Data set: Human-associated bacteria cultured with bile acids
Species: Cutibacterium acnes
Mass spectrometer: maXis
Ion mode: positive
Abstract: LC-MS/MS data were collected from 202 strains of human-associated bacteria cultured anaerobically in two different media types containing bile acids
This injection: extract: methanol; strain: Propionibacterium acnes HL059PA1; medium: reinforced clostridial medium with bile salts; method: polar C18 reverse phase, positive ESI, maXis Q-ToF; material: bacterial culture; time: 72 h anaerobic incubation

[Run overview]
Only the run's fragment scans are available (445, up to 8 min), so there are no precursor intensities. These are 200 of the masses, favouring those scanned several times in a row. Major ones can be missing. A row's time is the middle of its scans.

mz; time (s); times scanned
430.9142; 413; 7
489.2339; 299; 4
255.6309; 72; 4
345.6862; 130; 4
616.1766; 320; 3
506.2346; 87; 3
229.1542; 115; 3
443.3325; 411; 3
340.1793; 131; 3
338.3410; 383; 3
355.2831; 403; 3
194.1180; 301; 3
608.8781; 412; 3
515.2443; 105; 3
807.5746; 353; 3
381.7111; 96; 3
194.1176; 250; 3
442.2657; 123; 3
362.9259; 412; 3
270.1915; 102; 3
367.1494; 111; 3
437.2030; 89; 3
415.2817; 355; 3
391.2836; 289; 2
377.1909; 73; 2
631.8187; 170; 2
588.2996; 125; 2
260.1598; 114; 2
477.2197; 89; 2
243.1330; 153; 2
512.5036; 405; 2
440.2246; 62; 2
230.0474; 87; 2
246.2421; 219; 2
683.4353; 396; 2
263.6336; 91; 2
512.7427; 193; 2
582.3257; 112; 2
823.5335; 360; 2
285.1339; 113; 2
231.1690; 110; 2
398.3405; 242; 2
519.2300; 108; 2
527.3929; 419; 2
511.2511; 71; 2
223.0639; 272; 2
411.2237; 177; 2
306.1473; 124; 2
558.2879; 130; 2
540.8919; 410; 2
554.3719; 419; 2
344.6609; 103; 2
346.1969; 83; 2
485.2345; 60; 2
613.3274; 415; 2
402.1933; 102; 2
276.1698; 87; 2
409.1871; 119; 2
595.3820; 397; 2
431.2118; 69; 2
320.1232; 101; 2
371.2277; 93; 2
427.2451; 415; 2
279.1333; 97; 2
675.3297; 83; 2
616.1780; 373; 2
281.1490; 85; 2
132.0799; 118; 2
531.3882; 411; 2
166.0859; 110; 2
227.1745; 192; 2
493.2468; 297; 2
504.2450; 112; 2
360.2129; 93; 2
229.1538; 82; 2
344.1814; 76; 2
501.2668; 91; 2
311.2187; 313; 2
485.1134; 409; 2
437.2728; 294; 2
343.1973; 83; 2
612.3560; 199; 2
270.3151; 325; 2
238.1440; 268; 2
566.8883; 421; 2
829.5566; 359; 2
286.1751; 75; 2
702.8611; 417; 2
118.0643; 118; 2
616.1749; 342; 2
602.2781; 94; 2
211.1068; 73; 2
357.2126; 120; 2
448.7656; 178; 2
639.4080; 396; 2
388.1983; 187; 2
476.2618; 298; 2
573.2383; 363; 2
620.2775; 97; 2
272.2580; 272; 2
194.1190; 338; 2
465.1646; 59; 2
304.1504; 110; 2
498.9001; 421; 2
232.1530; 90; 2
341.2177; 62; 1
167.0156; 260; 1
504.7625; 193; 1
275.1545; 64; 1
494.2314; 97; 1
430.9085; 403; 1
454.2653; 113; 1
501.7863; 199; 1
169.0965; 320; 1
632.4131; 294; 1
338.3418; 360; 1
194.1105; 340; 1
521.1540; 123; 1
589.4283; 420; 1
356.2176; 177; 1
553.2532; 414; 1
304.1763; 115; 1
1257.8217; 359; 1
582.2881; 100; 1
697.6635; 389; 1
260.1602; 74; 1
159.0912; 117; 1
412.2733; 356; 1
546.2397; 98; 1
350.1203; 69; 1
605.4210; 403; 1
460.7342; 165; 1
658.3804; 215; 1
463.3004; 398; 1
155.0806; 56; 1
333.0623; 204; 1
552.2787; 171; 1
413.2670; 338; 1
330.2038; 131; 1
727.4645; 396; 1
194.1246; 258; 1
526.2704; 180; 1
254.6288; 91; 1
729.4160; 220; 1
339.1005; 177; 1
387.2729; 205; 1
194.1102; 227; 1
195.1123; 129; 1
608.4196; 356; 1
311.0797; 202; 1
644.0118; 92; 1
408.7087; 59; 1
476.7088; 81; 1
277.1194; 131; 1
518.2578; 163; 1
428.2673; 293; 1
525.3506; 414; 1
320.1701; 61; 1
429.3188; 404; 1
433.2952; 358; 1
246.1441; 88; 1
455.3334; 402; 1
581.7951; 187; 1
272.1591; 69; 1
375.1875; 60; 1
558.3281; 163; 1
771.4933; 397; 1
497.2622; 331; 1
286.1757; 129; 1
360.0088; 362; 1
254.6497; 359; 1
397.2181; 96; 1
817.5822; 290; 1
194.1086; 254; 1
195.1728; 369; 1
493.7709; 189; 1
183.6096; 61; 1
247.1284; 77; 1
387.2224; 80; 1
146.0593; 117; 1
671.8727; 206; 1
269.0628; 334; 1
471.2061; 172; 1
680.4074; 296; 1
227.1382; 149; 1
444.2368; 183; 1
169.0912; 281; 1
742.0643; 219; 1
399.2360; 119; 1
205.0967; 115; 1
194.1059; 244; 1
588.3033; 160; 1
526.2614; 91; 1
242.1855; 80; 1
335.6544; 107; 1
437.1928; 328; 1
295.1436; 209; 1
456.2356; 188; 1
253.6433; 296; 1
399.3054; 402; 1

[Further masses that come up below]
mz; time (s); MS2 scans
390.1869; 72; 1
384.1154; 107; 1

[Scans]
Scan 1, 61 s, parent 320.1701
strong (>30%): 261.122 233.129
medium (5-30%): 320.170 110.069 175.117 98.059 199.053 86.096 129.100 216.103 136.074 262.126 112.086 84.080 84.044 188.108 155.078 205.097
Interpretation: [M+H]+ of C15H21N5O3; a weak lead is N=C(N)NCCCC1NC(=O)C(Cc2ccc(O)cc2)NC1=O or something close to it.
Fragment ions: m/z 84.044 C4H6NO+; m/z 84.080 C5H10N+; m/z 86.096 C5H12N+; m/z 136.074 C6H8N4+•; m/z 188.108 C12H14NO+; m/z 205.097 C11H13N2O2+; m/z 233.129 C13H17N2O2+ (loss of C2H5N3O); m/z 320.170 precursor

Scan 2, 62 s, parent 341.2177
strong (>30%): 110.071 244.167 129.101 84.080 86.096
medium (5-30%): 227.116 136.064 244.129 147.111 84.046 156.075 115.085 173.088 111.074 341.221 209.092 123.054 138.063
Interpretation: [M+H]+ of C16H28N4O4; a weak lead is prolylprolyllysine, NCCCCC(NC(=O)C1CCCN1C(=O)C1CCCN1)C(=O)O or something close to it. A better scan would help confirm this.
Ranked candidates for C16H28N4O4 [M+H]+: prolylprolyllysine, NCCCCC(NC(=O)C1CCCN1C(=O)C1CCCN1)C(=O)O, p=32%; none of these, p=68%
Fragment ions: m/z 86.096 C5H12N+; m/z 110.071 C5H8N3+; m/z 136.064 C7H8N2O+•; m/z 209.092 C10H13N2O3+; m/z 227.116 C11H17NO4+•; m/z 244.129 C10H18N3O4+ (loss of C6H11N); m/z 341.221 precursor

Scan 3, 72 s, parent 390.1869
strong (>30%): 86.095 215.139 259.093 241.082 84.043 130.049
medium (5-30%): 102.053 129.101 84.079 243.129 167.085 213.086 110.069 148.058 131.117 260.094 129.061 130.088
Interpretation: [M+H]+ of C16H27N3O8; a weak lead is Glu-Leu-Glu, CC(C)CC(NC(=O)C(N)CCC(=O)O)C(=O)NC(CCC(=O)O)C(=O)O or something close to it. Likely class: Polypeptides. A better scan would help confirm this.
Fragment ions: m/z 86.095 C5H12N+; m/z 129.101 C6H13N2O+; m/z 130.049 C5H8NO3+; m/z 167.085 C13H11+; m/z 213.086 C9H13N2O4+; m/z 215.139 C10H19N2O3+; m/z 241.082 C10H13N2O5+; m/z 259.093 C10H15N2O6+

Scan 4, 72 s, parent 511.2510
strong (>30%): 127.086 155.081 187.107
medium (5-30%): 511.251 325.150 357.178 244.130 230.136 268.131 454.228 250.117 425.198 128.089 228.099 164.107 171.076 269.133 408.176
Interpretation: [M+H]+ of C22H34N6O8; a weak lead is CC(NC(=O)C1CCCN1C(=O)CNC(=O)C1CC(O)CN1C(=O)C1CCCN1C(=O)CN)C(=O)O or something close to it.
Fragment ions: m/z 127.086 C6H11N2O+; m/z 155.081 C7H11N2O2+; m/z 164.107 C10H14NO+; m/z 171.076 C7H11N2O3+; m/z 187.107 C8H15N2O3+; m/z 244.130 C10H18N3O4+; m/z 325.150 C14H21N4O5+; m/z 357.178 C15H25N4O6+; m/z 408.176 C19H26N3O7+; m/z 454.228 C20H32N5O7+ (loss of C2H3NO); m/z 511.251 precursor

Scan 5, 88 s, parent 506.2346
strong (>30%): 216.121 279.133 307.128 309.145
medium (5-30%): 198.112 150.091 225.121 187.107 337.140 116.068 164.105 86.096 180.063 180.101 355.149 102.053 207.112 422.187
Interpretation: C21H36N3O11+; most likely C21H35N3O11 as [M+H]+. No structure assigned.
Ranked candidates for C21H35N3O11 [M+H]+: CC(C)C(NCC(=O)C(O)C(O)C(O)CO)C(=O)NC(CCC(=O)O)C(=O)N1CCCC1C(=O)O (in silico), p=13%; none of these, p=87%
Fragment ions: m/z 86.096 C5H12N+; m/z 150.091 C9H12NO+; m/z 180.101 C10H14NO2+; m/z 187.107 C8H15N2O3+; m/z 198.112 C10H16NO3+; m/z 207.112 C11H15N2O2+; m/z 279.133 C14H19N2O4+; m/z 309.145 C15H21N2O5+; m/z 355.149 C16H23N2O7+; m/z 422.187 C17H30N2O10+•

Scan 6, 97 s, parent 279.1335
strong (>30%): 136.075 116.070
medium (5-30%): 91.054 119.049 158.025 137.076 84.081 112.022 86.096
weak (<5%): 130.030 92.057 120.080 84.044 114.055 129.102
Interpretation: tyrosyl-proline, NC(Cc1ccc(O)cc1)C(=O)N1CCCC1C(=O)O or a close isomer (C14H18N2O4, [M+H]+). Likely class: Carboxylic acids and derivatives.
Fragment ions: m/z 84.081 C5H10N+; m/z 86.096 C5H12N+; m/z 91.054 C7H7+; m/z 116.070 C5H10NO2+; m/z 119.049 C8H7O+; m/z 120.080 C8H10N+; m/z 136.075 C8H10NO+

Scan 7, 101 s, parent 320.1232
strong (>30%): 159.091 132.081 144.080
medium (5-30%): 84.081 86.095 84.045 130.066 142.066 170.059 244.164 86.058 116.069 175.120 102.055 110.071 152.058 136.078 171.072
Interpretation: [M+H]+ of C15H17N3O5; probably Tryptophyl-Aspartate, NC(Cc1c[nH]c2ccccc12)C(=O)NC(CC(=O)O)C(=O)O or a near isomer.
Fragment ions: m/z 84.081 C5H10N+; m/z 102.055 C4H8NO2+; m/z 110.071 C5H8N3+; m/z 132.081 C9H10N+; m/z 142.066 C10H8N+; m/z 144.080 C10H10N+; m/z 152.058 C7H8N2O2+•; m/z 159.091 C10H11N2+; m/z 170.059 C11H8NO+

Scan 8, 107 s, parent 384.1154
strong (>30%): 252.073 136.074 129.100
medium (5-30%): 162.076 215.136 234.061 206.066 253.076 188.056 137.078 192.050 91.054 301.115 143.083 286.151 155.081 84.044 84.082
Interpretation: Likely S-N6-succinyladenosine, O=C(O)CC(Nc1ncnc2c1ncn2C1OC(CO)C(O)C1O)C(=O)O (C14H17N5O8, [M+H]+).
Ranked candidates for C14H17N5O8 [M+H]+: S-N6-succinyladenosine, O=C(O)CC(Nc1ncnc2c1ncn2C1OC(CO)C(O)C1O)C(=O)O, p=78%; none of these, p=22%
Fragment ions: m/z 84.044 C4H6NO+; m/z 91.054 C7H7+; m/z 155.081 C7H11N2O2+; m/z 162.076 C6H12NO4+; m/z 192.050 C6H10NO6+; m/z 252.073 C9H10N5O4+; m/z 301.115 C11H17N4O6+ (loss of C3HNO2)

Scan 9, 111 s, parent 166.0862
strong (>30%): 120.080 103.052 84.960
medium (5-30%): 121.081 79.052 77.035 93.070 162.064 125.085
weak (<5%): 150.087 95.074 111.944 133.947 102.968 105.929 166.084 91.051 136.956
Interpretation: Likely Phenylalanine, NC(Cc1ccccc1)C(=O)O (C9H11NO2, [M+H]+). A better scan would help confirm this.
Ranked candidates for C9H11NO2 [M+H]+: Phenylalanine, NC(Cc1ccccc1)C(=O)O, p=81%; none of these, p=19%
Fragment ions: m/z 93.070 C7H9+ (loss of C2H3NO2); m/z 120.080 C8H10N+ phenylalanine immonium; m/z 166.084 precursor

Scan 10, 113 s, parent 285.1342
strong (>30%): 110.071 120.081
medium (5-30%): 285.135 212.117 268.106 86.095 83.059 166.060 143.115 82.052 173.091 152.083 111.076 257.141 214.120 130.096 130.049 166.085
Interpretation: [M+H]+ of C15H16N4O2; a weak lead is CYCLO(-HIS-PHE), O=C1NC(Cc2cnc[nH]2)C(=O)NC1Cc1ccccc1 or something close to it. Likely class: Carboxylic acids and derivatives.
Fragment ions: m/z 110.071 C5H8N3+; m/z 120.081 C8H10N+; m/z 152.083 C7H10N3O+; m/z 166.060 C7H8N3O2+; m/z 212.117 C13H14N3+ (loss of C2H3NO2); m/z 285.135 precursor

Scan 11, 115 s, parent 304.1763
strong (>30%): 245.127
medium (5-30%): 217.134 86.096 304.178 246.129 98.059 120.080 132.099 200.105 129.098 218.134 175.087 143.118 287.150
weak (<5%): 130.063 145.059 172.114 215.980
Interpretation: [M+H]+ of C15H21N5O2; probably N=C(N)NCCCC1NC(=O)C(Cc2ccccc2)NC1=O or a near isomer.
Fragment ions: m/z 86.096 C5H12N+; m/z 120.080 C8H10N+; m/z 143.118 C7H15N2O+; m/z 175.087 C10H11N2O+; m/z 217.134 C13H17N2O+ (loss of C2H5N3O); m/z 287.150 C15H19N4O2+ (loss of NH3); m/z 304.178 precursor

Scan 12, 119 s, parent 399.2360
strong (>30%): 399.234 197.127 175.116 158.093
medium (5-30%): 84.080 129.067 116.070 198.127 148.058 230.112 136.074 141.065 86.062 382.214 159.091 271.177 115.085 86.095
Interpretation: [M+H]+ of C17H30N6O5; a weak lead is Pyroglutamylisoleucylarginine, CCC(C)C(NC(=O)C1CCC(=O)N1)C(=O)NC(CCCN=C(N)N)C(=O)O or something close to it.
Ranked candidates for C17H30N6O5 [M+H]+: Pyroglutamylisoleucylarginine, CCC(C)C(NC(=O)C1CCC(=O)N1)C(=O)NC(CCCN=C(N)N)C(=O)O, p=16%; CC(C)CC(NC(=O)C1CCC(=O)N1)C(=O)NC(CCCN=C(N)N)C(=O)O, p=12%; none of these, p=72%
Fragment ions: m/z 136.074 C6H8N4+•; m/z 141.065 C6H9N2O2+; m/z 158.093 C6H12N3O2+; m/z 159.091 C10H11N2+; m/z 197.127 C8H15N5O+•; m/z 198.127 C14H16N+; m/z 271.177 C12H23N4O3+; m/z 399.234 precursor

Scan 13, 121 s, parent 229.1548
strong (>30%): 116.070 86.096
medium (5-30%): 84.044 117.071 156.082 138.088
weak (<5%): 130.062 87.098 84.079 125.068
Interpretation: C11H21N2O3+; most likely C11H20N2O3 as [M+H]+. No structure assigned.
Ranked candidates for C11H20N2O3 [M+H]+: H-Ile-Pro-OH, CCC(C)C(N)C(=O)N1CCCC1C(=O)O, p=18%; Leucylproline, CC(C)CC(N)C(=O)N1CCCC1C(=O)O, p=14%; none of these, p=68%
Fragment ions: m/z 84.044 C4H6NO+; m/z 86.096 C5H12N+; m/z 116.070 C5H10NO2+

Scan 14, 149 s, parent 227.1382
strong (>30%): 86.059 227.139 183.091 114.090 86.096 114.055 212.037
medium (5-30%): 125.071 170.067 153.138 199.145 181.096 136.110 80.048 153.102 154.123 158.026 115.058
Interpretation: [M+H]+ of C11H18N2O3; probably cyclo(L-Leu-L-4-Hyp), CC(C)CC1NC(=O)C2CC(O)CN2C1=O or a near isomer. Likely class: Carboxylic acids and derivatives.
Ranked candidates for C11H18N2O3 [M+H]+: cyclo(L-Leu-L-4-Hyp), CC(C)CC1NC(=O)C2CC(O)CN2C1=O, p=25%; CC(C)CC1NC(=O)C2C(O)CCN2C1=O, p=13%; CCC(C)C1NC(=O)C2CC(O)CN2C1=O, p=5%; none of these, p=57%
Fragment ions: m/z 86.059 C4H8NO+; m/z 86.096 C5H12N+; m/z 114.055 C5H8NO2+; m/z 114.090 C6H12NO+; m/z 125.071 C6H9N2O+; m/z 153.102 C8H13N2O+ (loss of C3H6O2); m/z 153.138 C9H17N2+ (loss of C2H2O3); m/z 154.123 C9H16NO+ (loss of C2H3NO2); m/z 199.145 C10H19N2O2+ (loss of CO); m/z 227.139 precursor

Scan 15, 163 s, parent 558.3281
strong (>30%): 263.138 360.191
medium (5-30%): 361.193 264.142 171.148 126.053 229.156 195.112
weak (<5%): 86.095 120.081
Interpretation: [M+H]+ of C29H43N5O6; probably CC(C)C(N)C(=O)NC(C(=O)N1CCCC1C(=O)N1CCCC1C(=O)NC(Cc1ccccc1)C(=O)O)C(C)C or a near isomer.
Fragment ions: m/z 120.081 C8H10N+; m/z 229.156 C11H21N2O3+; m/z 263.138 C14H19N2O3+; m/z 360.191 C19H26N3O4+

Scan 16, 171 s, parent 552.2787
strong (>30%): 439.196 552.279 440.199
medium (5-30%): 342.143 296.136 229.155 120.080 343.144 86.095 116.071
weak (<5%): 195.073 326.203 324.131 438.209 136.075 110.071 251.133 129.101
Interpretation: [M+Na]+ of C27H39N5O6; a weak lead is CCC(C)C(NC(=O)C1CCCN1C(=O)C(Cc1ccccc1)NC(=O)C1CCCN1C(=O)CN)C(=O)O or something close to it.
Ranked candidates for C27H39N5O6 [M+Na]+: CCC(C)C(NC(=O)C1CCCN1C(=O)C(Cc1ccccc1)NC(=O)C1CCCN1C(=O)CN)C(=O)O, p=11%; CC(C)CC(NC(=O)C1CCCN1C(=O)C(Cc1ccccc1)NC(=O)C1CCCN1C(=O)CN)C(=O)O, p=5%; none of these, p=84%
Fragment ions: m/z 116.071 C5H10NO2+; m/z 120.080 C8H10N+; m/z 229.155 C11H21N2O3+; m/z 552.279 precursor

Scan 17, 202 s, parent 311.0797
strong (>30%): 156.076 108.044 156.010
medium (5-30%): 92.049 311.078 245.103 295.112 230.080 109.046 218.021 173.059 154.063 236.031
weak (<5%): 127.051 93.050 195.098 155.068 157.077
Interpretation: Formula C12H14N4O4S, ion [M+H]+. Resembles Sulfadimethoxine (COc1cc(NS(=O)(=O)c2ccc(N)cc2)nc(OC)n1) but not peak for peak; possibly an isomer. Could also be Sulfadoxine (COc1ncnc(NS(=O)(=O)c2ccc(N)cc2)c1OC).
Fragment ions: m/z 92.049 C6H6N+; m/z 108.044 C6H6NO+; m/z 156.010 C4H4N4OS+•; m/z 156.076 C6H10N3O2+; m/z 245.103 C12H13N4O2+ (loss of H2O2S); m/z 311.078 precursor

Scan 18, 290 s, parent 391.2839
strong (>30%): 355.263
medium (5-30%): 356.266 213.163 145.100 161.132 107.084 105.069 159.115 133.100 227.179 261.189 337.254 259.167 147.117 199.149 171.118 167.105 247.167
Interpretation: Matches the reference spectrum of cholic acid. Formula C24H40O5, ion [M+H-H2O]+, structure C1CC(C(C)CCC(=O)O)C2(C)C(O)CC3C(C(O)CC4CC(O)CCC43C)C12. Ambiguous: CC(CCC(=O)O)C1CCC2(O)C3C(O)CC4CC(O)CCC4(C)C3CCC12C fits too.
Fragment ions: m/z 105.069 C8H9+; m/z 133.100 C10H13+; m/z 145.100 C11H13+; m/z 147.117 C11H15+; m/z 161.132 C12H17+; m/z 199.149 C15H19+; m/z 213.163 C16H21+; m/z 227.179 C17H23+; m/z 337.254 C24H33O+ (loss of 3 H2O); m/z 355.263 C24H35O2+ (loss of 2 H2O)

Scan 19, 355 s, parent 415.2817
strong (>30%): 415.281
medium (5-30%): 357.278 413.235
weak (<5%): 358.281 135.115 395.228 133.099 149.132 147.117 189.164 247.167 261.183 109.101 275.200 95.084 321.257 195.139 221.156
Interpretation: ChenoDeoxyCholic acid, CC(CCC(=O)O)C1CCC2C3C(O)CC4CC(O)CCC4(C)C3CCC12C or a close isomer (C24H40O4, [M+Na]+).
Fragment ions: m/z 109.101 C8H13+; m/z 147.117 C11H15+; m/z 149.132 C11H17+; m/z 189.164 C14H21+; m/z 247.167 C14H24NaO2+; m/z 261.183 C15H26NaO2+; m/z 275.200 C18H27O2+; m/z 321.257 C24H33+; m/z 415.281 precursor

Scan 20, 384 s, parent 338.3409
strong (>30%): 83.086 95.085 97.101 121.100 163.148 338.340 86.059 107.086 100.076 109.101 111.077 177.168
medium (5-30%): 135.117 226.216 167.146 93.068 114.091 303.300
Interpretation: C22H44NO+; most likely C22H43NO as [M+H]+. No structure assigned. Likely class: Fatty Acyls.
Fragment ions: m/z 83.086 C6H11+; m/z 95.085 C7H11+; m/z 97.101 C7H13+; m/z 100.076 C5H10NO+; m/z 107.086 C8H11+; m/z 109.101 C8H13+; m/z 114.091 C6H12NO+; m/z 135.117 C10H15+; m/z 163.148 C12H19+; m/z 226.216 C14H28NO+; m/z 338.340 precursor

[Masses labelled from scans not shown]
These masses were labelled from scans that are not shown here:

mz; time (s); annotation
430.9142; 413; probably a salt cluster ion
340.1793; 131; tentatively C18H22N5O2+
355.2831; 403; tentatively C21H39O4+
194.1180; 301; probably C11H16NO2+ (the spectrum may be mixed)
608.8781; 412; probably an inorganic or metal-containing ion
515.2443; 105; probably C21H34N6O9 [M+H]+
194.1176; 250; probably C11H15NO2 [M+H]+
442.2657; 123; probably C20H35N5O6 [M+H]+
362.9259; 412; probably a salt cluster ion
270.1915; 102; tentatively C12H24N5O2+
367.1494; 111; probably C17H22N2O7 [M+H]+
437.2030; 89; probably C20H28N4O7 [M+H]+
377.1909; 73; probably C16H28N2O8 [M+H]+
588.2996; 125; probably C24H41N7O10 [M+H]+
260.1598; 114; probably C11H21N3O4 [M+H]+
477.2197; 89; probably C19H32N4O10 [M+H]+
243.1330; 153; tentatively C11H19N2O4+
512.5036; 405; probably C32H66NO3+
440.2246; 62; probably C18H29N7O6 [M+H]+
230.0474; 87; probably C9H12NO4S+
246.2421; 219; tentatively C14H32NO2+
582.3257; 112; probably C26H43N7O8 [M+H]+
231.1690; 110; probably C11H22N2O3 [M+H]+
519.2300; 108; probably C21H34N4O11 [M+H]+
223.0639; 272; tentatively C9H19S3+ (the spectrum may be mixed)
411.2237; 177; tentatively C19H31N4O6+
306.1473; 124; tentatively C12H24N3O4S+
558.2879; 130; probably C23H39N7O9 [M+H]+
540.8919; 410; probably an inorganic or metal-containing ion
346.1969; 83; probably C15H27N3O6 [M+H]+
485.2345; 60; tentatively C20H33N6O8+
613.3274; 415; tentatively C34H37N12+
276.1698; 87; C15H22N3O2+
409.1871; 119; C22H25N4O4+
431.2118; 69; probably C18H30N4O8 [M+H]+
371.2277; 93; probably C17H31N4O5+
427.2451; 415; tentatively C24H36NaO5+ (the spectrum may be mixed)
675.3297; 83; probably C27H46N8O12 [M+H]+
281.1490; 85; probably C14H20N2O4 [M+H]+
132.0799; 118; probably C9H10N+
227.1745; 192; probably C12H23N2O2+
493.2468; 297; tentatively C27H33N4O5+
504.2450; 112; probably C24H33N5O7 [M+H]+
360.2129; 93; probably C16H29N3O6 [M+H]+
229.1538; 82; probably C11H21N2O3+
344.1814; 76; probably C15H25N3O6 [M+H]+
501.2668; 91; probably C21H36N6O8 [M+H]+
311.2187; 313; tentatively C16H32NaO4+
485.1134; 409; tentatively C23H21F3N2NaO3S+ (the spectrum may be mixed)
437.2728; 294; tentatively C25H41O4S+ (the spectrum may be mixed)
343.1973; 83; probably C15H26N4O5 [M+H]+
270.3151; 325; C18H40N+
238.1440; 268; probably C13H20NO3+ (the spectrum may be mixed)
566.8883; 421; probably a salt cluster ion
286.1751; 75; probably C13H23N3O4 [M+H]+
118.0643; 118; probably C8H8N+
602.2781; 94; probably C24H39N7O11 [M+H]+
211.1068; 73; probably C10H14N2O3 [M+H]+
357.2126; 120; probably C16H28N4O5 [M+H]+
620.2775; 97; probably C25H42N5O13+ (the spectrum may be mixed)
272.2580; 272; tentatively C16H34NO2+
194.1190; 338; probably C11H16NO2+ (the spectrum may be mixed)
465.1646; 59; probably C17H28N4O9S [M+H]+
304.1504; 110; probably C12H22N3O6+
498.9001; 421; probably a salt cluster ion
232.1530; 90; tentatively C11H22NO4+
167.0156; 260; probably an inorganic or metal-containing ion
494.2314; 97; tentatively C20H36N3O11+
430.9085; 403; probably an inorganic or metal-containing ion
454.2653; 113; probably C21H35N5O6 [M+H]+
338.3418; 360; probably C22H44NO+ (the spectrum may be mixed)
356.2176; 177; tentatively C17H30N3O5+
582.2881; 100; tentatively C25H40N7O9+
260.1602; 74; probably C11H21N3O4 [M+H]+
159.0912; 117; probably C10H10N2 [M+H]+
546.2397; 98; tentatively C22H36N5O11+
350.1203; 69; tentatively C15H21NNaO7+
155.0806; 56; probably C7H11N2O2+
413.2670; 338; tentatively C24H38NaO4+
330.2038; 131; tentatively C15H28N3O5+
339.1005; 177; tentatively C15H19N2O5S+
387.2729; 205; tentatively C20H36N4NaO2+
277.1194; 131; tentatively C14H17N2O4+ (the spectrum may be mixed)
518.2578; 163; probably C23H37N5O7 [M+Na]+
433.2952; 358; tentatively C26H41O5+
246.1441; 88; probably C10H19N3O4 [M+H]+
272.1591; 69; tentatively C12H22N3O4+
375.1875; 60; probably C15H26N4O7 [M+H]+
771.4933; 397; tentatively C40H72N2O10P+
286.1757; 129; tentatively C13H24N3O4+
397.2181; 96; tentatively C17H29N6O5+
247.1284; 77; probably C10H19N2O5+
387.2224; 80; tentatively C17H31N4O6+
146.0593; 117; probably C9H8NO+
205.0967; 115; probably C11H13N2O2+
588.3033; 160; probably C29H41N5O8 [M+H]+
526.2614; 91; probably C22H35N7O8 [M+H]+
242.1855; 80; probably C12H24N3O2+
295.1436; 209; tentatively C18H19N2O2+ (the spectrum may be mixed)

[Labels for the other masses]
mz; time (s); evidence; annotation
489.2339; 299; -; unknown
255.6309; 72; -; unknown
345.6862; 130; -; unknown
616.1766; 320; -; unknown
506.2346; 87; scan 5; probably C21H35N3O11 [M+H]+
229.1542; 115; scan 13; probably C11H20N2O3 [M+H]+
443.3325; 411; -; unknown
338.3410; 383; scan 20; probably C22H43NO [M+H]+
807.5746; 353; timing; probably [2M+Na]+ of the molecule that gives 415.2817 (ChenoDeoxyCholic acid or an isomer)
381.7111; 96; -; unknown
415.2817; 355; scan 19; ChenoDeoxyCholic acid or an isomer, C24H40O4 [M+Na]+
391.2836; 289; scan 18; putatively cholic acid or an isomer, C24H40O5 [M+H-H2O]+
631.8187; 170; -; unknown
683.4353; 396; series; likely a PEG-type polymer or detergent, one of a series with steps of C2H4O
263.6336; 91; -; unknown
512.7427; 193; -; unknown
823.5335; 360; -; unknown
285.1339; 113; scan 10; tentatively CYCLO(-HIS-PHE) or an isomer, C15H16N4O2 [M+H]+
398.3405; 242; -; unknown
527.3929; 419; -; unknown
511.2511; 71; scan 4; tentatively CC(NC(=O)C1CCCN1C(=O)CNC(=O)C1CC(O)CN1C(=O)C1CCCN1C(=O)CN)C(=O)O or an isomer, C22H34N6O8 [M+H]+
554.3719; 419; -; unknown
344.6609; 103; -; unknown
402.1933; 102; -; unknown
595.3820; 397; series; likely a PEG-type polymer or detergent, one of a series with steps of C2H4O
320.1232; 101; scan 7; likely Tryptophyl-Aspartate or an isomer, C15H17N3O5 [M+H]+
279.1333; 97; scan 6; tyrosyl-proline or an isomer, C14H18N2O4 [M+H]+
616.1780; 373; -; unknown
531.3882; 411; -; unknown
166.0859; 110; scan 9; likely Phenylalanine, C9H11NO2 [M+H]+
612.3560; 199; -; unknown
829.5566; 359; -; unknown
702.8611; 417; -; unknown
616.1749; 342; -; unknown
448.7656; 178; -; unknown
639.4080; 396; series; likely a PEG-type polymer or detergent, one of a series with steps of C2H4O
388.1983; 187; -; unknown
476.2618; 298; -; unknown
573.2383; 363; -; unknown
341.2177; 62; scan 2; tentatively prolylprolyllysine or an isomer, C16H28N4O4 [M+H]+
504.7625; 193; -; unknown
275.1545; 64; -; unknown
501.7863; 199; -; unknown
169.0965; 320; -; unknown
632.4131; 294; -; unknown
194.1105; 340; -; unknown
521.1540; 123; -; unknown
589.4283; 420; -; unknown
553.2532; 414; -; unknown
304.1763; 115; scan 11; likely N=C(N)NCCCC1NC(=O)C(Cc2ccccc2)NC1=O or an isomer, C15H21N5O2 [M+H]+
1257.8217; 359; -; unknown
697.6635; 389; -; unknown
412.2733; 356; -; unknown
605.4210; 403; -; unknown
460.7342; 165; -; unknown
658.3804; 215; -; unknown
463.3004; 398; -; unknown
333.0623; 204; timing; probably [M+Na]+ of the molecule that gives 311.0797 (tentatively Sulfadimethoxine or an isomer), often an added standard
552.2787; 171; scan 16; tentatively CCC(C)C(NC(=O)C1CCCN1C(=O)C(Cc1ccccc1)NC(=O)C1CCCN1C(=O)CN)C(=O)O or an isomer, C27H39N5O6 [M+Na]+
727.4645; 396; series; likely a PEG-type polymer or detergent, one of a series with steps of C2H4O
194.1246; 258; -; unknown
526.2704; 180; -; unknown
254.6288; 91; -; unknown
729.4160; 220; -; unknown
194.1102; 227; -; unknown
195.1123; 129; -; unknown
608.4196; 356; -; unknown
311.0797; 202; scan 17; tentatively Sulfadimethoxine or an isomer, C12H14N4O4S [M+H]+, often an added standard
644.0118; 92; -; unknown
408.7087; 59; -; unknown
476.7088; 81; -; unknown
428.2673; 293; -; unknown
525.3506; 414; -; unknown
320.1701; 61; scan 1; tentatively N=C(N)NCCCC1NC(=O)C(Cc2ccc(O)cc2)NC1=O or an isomer, C15H21N5O3 [M+H]+
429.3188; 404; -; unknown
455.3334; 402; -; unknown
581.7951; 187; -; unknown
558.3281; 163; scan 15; likely CC(C)C(N)C(=O)NC(C(=O)N1CCCC1C(=O)N1CCCC1C(=O)NC(Cc1ccccc1)C(=O)O)C(C)C or an isomer, C29H43N5O6 [M+H]+
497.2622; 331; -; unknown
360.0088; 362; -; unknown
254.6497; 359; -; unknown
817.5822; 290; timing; probably [2M+H]+ of the molecule that gives 391.2836 (putatively cholic acid or an isomer)
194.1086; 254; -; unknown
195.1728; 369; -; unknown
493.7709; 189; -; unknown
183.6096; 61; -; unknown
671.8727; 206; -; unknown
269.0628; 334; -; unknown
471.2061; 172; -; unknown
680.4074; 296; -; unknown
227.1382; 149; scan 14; likely cyclo(L-Leu-L-4-Hyp) or an isomer, C11H18N2O3 [M+H]+
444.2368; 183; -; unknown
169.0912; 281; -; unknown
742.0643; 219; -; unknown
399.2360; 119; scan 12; tentatively Pyroglutamylisoleucylarginine or an isomer, C17H30N6O5 [M+H]+
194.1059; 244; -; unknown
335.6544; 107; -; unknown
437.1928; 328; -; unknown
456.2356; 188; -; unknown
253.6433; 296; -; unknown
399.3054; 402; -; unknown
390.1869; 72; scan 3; tentatively Glu-Leu-Glu or an isomer, C16H27N3O8 [M+H]+
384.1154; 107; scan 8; likely S-N6-succinyladenosine, C14H17N5O8 [M+H]+

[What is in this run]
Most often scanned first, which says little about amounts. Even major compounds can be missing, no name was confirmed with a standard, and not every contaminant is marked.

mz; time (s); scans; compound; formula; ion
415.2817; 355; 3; ChenoDeoxyCholic acid or an isomer; C24H40O4; [M+Na]+
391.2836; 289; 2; putatively cholic acid or an isomer; C24H40O5; [M+H-H2O]+
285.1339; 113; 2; tentatively CYCLO(-HIS-PHE) or an isomer; C15H16N4O2; [M+H]+
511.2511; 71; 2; tentatively CC(NC(=O)C1CCCN1C(=O)CNC(=O)C1CC(O)CN1C(=O)C1CCCN1C(=O)CN)C(=O)O or an isomer; C22H34N6O8; [M+H]+
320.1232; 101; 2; likely Tryptophyl-Aspartate or an isomer; C15H17N3O5; [M+H]+
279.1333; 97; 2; tyrosyl-proline or an isomer; C14H18N2O4; [M+H]+
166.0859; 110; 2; likely Phenylalanine; C9H11NO2; [M+H]+
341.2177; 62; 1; tentatively prolylprolyllysine or an isomer; C16H28N4O4; [M+H]+
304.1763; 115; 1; likely N=C(N)NCCCC1NC(=O)C(Cc2ccccc2)NC1=O or an isomer; C15H21N5O2; [M+H]+
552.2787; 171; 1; tentatively CCC(C)C(NC(=O)C1CCCN1C(=O)C(Cc1ccccc1)NC(=O)C1CCCN1C(=O)CN)C(=O)O or an isomer; C27H39N5O6; [M+Na]+
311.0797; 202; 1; tentatively Sulfadimethoxine or an isomer, often an added standard; C12H14N4O4S; [M+H]+
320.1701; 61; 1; tentatively N=C(N)NCCCC1NC(=O)C(Cc2ccc(O)cc2)NC1=O or an isomer; C15H21N5O3; [M+H]+
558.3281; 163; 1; likely CC(C)C(N)C(=O)NC(C(=O)N1CCCC1C(=O)N1CCCC1C(=O)NC(Cc1ccccc1)C(=O)O)C(C)C or an isomer; C29H43N5O6; [M+H]+
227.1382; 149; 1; likely cyclo(L-Leu-L-4-Hyp) or an isomer; C11H18N2O3; [M+H]+
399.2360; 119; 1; tentatively Pyroglutamylisoleucylarginine or an isomer; C17H30N6O5; [M+H]+
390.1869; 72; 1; tentatively Glu-Leu-Glu or an isomer; C16H27N3O8; [M+H]+
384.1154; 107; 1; likely S-N6-succinyladenosine; C14H17N5O8; [M+H]+